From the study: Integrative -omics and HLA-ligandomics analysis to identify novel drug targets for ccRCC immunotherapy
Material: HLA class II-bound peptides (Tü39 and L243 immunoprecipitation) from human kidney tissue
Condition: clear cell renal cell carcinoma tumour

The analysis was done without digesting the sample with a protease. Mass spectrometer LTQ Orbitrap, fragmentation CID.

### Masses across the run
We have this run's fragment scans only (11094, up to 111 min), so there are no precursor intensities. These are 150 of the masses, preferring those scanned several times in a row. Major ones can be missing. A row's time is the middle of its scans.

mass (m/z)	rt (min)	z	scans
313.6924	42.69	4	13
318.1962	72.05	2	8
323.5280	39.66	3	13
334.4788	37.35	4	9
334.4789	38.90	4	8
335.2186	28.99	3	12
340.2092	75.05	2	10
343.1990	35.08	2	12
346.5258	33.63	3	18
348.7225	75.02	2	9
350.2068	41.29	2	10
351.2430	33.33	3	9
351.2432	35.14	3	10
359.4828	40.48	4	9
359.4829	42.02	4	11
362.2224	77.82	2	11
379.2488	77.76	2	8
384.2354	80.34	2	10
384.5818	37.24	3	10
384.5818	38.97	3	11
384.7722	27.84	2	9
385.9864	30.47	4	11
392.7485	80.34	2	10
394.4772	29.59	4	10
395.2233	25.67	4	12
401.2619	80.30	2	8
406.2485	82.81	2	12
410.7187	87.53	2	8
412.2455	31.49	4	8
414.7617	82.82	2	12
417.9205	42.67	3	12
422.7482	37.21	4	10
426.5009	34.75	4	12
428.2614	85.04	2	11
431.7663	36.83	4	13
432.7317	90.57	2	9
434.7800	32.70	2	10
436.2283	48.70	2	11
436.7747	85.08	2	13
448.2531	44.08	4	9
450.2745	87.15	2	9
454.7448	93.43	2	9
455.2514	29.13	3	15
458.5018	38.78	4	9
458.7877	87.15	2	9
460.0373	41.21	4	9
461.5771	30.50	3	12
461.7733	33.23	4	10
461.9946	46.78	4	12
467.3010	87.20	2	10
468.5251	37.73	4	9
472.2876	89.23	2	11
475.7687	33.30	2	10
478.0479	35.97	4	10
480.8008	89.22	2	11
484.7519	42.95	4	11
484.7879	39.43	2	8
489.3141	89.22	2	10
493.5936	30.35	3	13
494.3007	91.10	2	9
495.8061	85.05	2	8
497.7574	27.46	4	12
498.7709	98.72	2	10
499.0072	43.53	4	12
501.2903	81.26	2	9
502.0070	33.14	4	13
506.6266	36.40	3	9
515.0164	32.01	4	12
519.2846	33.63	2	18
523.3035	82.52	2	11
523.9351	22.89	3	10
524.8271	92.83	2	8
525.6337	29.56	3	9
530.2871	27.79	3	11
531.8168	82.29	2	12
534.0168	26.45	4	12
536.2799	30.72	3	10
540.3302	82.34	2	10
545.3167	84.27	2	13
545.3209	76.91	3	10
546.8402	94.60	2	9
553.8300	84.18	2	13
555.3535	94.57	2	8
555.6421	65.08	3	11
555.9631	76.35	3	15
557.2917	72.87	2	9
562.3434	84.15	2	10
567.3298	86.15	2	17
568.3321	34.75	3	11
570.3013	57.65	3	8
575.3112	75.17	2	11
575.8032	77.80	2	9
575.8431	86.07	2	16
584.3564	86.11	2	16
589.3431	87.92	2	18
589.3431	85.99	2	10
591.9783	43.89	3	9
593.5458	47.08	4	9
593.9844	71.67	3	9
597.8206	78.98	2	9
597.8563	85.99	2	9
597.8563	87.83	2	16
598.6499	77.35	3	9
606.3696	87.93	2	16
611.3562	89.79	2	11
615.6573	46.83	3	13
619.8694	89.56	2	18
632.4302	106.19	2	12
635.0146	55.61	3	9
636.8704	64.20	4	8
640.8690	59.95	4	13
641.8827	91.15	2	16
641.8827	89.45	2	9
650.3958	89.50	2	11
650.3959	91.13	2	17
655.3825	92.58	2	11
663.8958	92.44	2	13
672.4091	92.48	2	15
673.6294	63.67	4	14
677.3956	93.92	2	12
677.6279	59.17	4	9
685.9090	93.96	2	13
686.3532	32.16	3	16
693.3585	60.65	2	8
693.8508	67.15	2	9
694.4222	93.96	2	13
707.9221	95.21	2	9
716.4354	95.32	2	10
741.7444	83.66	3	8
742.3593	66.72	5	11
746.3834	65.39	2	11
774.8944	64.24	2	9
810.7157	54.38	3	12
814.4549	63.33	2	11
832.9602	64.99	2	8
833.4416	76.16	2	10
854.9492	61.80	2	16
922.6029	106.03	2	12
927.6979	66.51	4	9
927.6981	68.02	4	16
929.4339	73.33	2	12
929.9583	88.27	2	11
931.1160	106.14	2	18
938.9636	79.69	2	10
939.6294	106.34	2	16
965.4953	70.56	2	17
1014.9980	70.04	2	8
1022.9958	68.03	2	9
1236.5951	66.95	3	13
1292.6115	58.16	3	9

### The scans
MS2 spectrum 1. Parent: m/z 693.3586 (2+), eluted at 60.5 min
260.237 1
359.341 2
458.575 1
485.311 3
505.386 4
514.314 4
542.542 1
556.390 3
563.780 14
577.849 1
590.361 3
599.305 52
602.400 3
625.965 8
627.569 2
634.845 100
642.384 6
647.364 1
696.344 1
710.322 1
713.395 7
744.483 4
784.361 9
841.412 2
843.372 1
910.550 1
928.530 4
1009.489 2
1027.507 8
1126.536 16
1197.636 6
Assigned peaks: 1126.536 = b12, 784.361 = b8, 1027.507 = b11, 1197.636 = b13, 1009.489 = b11-18, 841.412 = b9
Leading candidate: NPPSM(+15.99)VAAGSVVAAV
Probability correct: 90%

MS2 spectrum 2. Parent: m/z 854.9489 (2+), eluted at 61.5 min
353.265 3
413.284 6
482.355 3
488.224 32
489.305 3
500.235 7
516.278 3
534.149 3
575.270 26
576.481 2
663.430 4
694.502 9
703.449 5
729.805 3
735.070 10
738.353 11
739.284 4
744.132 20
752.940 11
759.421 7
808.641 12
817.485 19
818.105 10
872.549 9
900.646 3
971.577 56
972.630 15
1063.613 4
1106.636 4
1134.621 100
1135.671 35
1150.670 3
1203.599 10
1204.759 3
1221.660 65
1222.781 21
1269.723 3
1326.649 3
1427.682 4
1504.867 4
Assigned peaks: 1134.621 = b10, 1221.660 = b11, 971.577 = b9, 488.224 = y5, 575.270 = y6, 738.353 = y7, 752.940 = b14^2+, 759.421 = b7, 1106.636 = a10, 1504.867 = b14, 1427.682 = y13, 1326.649 = y12
Leading candidate: APITGYRIVYSPSVEG
Probability correct: 90%

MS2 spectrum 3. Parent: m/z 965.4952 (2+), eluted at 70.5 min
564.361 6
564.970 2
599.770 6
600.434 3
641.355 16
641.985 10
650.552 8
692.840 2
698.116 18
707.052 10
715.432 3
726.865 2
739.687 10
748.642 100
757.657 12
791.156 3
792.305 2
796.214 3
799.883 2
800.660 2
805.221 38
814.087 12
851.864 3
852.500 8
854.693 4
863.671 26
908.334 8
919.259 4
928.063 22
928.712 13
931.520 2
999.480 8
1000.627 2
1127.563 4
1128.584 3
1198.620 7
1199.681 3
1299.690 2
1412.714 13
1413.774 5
Assigned peaks: 1412.714 = b12, 999.480 = b8, 1198.620 = b10, 599.770 = b10^2+, 1127.563 = b9, 1128.584 = b9 M+1, 931.520 = y9
Leading candidate: (-17.03)-QINRYGHFQATITIVEG
Probability correct: 90%

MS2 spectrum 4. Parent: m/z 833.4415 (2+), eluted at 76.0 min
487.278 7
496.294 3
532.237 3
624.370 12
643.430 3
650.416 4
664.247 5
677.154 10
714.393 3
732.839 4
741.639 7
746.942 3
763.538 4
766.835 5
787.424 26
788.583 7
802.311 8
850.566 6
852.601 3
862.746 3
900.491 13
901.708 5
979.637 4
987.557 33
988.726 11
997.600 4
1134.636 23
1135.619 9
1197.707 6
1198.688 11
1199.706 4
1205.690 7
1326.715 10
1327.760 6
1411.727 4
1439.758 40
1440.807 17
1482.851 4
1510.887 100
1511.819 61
Assigned peaks: 1510.887 = b13, 1439.758 = b12, 987.557 = y8, 787.424 = y6, 1134.636 = y9, 900.491 = y7, 624.370 = y5, 1198.688 = b10, 1326.715 = b11, 1205.690 = y10, 1482.851 = a13, 1199.706 = b10 M+1, 732.839 = y12-17^2+, 746.942 = b13-18^2+
Leading candidate: LAEFAFSLYRQLAH
Probability correct: 99%

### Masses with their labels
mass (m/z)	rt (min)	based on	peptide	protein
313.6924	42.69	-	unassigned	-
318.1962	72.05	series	probably a PEG-type polymer or detergent, in a series 44.026 Da apart in neutral mass	-
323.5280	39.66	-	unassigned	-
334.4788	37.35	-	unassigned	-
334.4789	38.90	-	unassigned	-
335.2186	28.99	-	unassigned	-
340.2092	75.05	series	probably a PEG-type polymer or detergent, in a series 44.026 Da apart in neutral mass	-
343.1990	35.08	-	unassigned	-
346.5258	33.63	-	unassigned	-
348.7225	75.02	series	probably a PEG-type polymer or detergent, in a series 44.026 Da apart in neutral mass	-
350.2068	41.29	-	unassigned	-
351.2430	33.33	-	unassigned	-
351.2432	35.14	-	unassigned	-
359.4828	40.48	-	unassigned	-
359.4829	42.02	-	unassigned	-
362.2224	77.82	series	probably a PEG-type polymer or detergent, in a series 44.026 Da apart in neutral mass	-
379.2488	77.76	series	probably a PEG-type polymer or detergent, in a series 44.026 Da apart in neutral mass	-
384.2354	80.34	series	probably a PEG-type polymer or detergent, in a series 44.026 Da apart in neutral mass	-
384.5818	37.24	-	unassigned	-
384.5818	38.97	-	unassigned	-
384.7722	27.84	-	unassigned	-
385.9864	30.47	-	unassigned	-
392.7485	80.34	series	probably a PEG-type polymer or detergent, in a series 44.026 Da apart in neutral mass	-
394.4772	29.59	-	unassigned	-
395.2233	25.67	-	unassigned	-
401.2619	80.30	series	probably a PEG-type polymer or detergent, in a series 44.026 Da apart in neutral mass	-
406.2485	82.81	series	probably a PEG-type polymer or detergent, in a series 44.026 Da apart in neutral mass	-
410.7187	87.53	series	probably a PEG-type polymer or detergent, in a series 44.026 Da apart in neutral mass	-
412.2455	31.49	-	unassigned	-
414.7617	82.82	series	probably a PEG-type polymer or detergent, in a series 44.026 Da apart in neutral mass	-
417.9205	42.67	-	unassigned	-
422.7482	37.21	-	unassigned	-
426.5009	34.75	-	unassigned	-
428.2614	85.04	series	probably a PEG-type polymer or detergent, in a series 44.026 Da apart in neutral mass	-
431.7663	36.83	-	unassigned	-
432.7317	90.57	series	probably a PEG-type polymer or detergent, in a series 44.026 Da apart in neutral mass	-
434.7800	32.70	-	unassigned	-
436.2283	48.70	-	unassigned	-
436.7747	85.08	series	probably a PEG-type polymer or detergent, in a series 44.026 Da apart in neutral mass	-
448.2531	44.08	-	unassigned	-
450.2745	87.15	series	probably a PEG-type polymer or detergent, in a series 44.026 Da apart in neutral mass	-
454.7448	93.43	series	probably a PEG-type polymer or detergent, in a series 44.026 Da apart in neutral mass	-
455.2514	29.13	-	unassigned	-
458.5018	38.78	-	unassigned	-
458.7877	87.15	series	probably a PEG-type polymer or detergent, in a series 44.026 Da apart in neutral mass	-
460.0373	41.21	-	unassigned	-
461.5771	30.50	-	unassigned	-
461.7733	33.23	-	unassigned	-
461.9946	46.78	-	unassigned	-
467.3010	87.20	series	probably a PEG-type polymer or detergent, in a series 44.026 Da apart in neutral mass	-
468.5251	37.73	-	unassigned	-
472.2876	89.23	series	probably a PEG-type polymer or detergent, in a series 44.026 Da apart in neutral mass	-
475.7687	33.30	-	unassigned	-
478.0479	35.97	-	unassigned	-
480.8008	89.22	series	probably a PEG-type polymer or detergent, in a series 44.026 Da apart in neutral mass	-
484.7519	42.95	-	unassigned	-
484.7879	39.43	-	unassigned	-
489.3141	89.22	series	probably a PEG-type polymer or detergent, in a series 44.026 Da apart in neutral mass	-
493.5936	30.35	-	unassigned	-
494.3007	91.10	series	probably a PEG-type polymer or detergent, in a series 44.026 Da apart in neutral mass	-
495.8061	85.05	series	probably a PEG-type polymer or detergent, in a series 44.026 Da apart in neutral mass	-
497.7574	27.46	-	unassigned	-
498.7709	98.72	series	probably a PEG-type polymer or detergent, in a series 44.026 Da apart in neutral mass	-
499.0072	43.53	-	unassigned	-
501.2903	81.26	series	probably a PEG-type polymer or detergent, in a series 44.026 Da apart in neutral mass	-
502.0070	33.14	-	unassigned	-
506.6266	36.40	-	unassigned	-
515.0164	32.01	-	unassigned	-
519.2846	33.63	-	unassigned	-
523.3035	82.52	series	probably a PEG-type polymer or detergent, in a series 44.026 Da apart in neutral mass	-
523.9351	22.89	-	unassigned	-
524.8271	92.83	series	probably a PEG-type polymer or detergent, in a series 44.026 Da apart in neutral mass	-
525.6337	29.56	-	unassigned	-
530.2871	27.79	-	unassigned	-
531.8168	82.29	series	probably a PEG-type polymer or detergent, in a series 44.026 Da apart in neutral mass	-
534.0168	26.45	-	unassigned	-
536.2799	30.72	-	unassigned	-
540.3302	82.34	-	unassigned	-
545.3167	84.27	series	probably a PEG-type polymer or detergent, in a series 44.026 Da apart in neutral mass	-
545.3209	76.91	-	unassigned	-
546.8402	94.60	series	probably a PEG-type polymer or detergent, in a series 44.026 Da apart in neutral mass	-
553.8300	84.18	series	probably a PEG-type polymer or detergent, in a series 44.026 Da apart in neutral mass	-
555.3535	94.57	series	probably a PEG-type polymer or detergent, in a series 44.026 Da apart in neutral mass	-
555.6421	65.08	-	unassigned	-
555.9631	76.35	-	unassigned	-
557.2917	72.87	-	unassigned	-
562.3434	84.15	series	probably a PEG-type polymer or detergent, in a series 44.026 Da apart in neutral mass	-
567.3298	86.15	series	probably a PEG-type polymer or detergent, in a series 44.026 Da apart in neutral mass	-
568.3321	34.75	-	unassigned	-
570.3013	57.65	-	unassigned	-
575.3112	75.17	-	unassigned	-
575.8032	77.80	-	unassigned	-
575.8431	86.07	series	probably a PEG-type polymer or detergent, in a series 44.026 Da apart in neutral mass	-
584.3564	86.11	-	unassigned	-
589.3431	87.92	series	probably a PEG-type polymer or detergent, in a series 44.026 Da apart in neutral mass	-
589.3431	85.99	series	probably a PEG-type polymer or detergent, in a series 44.026 Da apart in neutral mass	-
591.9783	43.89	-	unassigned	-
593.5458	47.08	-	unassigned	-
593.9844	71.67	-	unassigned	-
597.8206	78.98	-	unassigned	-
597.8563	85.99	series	probably a PEG-type polymer or detergent, in a series 44.026 Da apart in neutral mass	-
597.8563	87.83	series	probably a PEG-type polymer or detergent, in a series 44.026 Da apart in neutral mass	-
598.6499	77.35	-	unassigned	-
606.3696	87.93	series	probably a PEG-type polymer or detergent, in a series 44.026 Da apart in neutral mass	-
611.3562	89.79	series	probably a PEG-type polymer or detergent, in a series 44.026 Da apart in neutral mass	-
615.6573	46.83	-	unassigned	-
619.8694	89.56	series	probably a PEG-type polymer or detergent, in a series 44.026 Da apart in neutral mass	-
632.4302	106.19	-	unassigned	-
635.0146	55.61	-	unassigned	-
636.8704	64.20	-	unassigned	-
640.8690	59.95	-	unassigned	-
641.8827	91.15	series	probably a PEG-type polymer or detergent, in a series 44.026 Da apart in neutral mass	-
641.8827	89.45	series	probably a PEG-type polymer or detergent, in a series 44.026 Da apart in neutral mass	-
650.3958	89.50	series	probably a PEG-type polymer or detergent, in a series 44.026 Da apart in neutral mass	-
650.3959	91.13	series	probably a PEG-type polymer or detergent, in a series 44.026 Da apart in neutral mass	-
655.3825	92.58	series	probably a PEG-type polymer or detergent, in a series 44.026 Da apart in neutral mass	-
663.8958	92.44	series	probably a PEG-type polymer or detergent, in a series 44.026 Da apart in neutral mass	-
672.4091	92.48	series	probably a PEG-type polymer or detergent, in a series 44.026 Da apart in neutral mass	-
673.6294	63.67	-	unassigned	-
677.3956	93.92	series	probably a PEG-type polymer or detergent, in a series 44.026 Da apart in neutral mass	-
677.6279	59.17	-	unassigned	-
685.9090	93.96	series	probably a PEG-type polymer or detergent, in a series 44.026 Da apart in neutral mass	-
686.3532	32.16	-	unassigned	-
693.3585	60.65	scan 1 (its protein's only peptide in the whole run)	NPPSM(+15.99)VAAGSVVAAV	CCND1 (rests on one peptide)
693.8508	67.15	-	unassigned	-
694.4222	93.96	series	probably a PEG-type polymer or detergent, in a series 44.026 Da apart in neutral mass	-
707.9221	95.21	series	probably a PEG-type polymer or detergent, in a series 44.026 Da apart in neutral mass	-
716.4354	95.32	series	probably a PEG-type polymer or detergent, in a series 44.026 Da apart in neutral mass	-
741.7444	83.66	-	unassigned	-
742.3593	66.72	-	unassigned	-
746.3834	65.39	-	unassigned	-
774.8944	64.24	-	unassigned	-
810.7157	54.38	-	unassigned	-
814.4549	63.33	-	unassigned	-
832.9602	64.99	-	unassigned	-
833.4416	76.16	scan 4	LAEFAFSLYRQLAH	SERPINA1
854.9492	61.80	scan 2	APITGYRIVYSPSVEG	FN1
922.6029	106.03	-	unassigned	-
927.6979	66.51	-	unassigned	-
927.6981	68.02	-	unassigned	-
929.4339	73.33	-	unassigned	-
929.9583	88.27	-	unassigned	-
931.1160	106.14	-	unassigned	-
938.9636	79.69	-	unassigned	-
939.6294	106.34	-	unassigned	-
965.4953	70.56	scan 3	(-17.03)-QINRYGHFQATITIVEG	GPNMB
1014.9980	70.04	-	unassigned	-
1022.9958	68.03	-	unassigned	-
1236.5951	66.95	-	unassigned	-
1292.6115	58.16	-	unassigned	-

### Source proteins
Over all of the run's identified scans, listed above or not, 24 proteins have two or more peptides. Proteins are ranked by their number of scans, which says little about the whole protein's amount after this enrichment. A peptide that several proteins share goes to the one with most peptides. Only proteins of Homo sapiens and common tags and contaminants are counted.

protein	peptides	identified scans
Fibronectin (FN1, P02751)	4	19
C-reactive protein (CRP, P02741)	6	16
Dihydropyrimidinase-related protein 2 (DPYSL2, Q16555)	4	15
Apolipoprotein B-100 (APOB, P04114)	3	14
Insulin receptor (INSR, P06213)	3	9
Endoglin (ENG, P17813)	2	9
Haptoglobin (HP, P00738) (or a close relative)	4	8
Stabilin-1 (STAB1, Q9NY15)	6	7
Mannosyl-oligosaccharide 1,2-alpha-mannosidase IA (MAN1A1, P33908)	2	7
Glyceraldehyde-3-phosphate dehydrogenase (GAPDH, P04406)	2	6
Transmembrane glycoprotein NMB (GPNMB, Q14956)	2	6
HLA class I histocompatibility antigen, A alpha chain (HLA-A, P04439)	4	5
Nidogen-1 (NID1, P14543)	3	5
Galactokinase (GALK1, P51570)	2	4
Immunoglobulin lambda constant 2 (IGLC2, P0DOY2) (or a close relative)	2	4
Alpha-1-antitrypsin (SERPINA1, P01009)	2	4
Serum amyloid P-component (APCS, P02743)	2	4
HLA class I histocompatibility antigen, B alpha chain (HLA-B, P01889) (or a close relative)	2	4
Immunoglobulin gamma-1 heavy chain (P0DOX5) (or a close relative)	2	3
Rab GDP dissociation inhibitor alpha (GDI1, P31150)	2	3
Rab GDP dissociation inhibitor beta (GDI2, P50395)	2	3
Immunoglobulin kappa variable 4-1 (IGKV4-1, P06312)	2	2
Apolipoprotein A-IV (APOA4, P06727)	2	2
Albumin (ALB, P02768)	2	2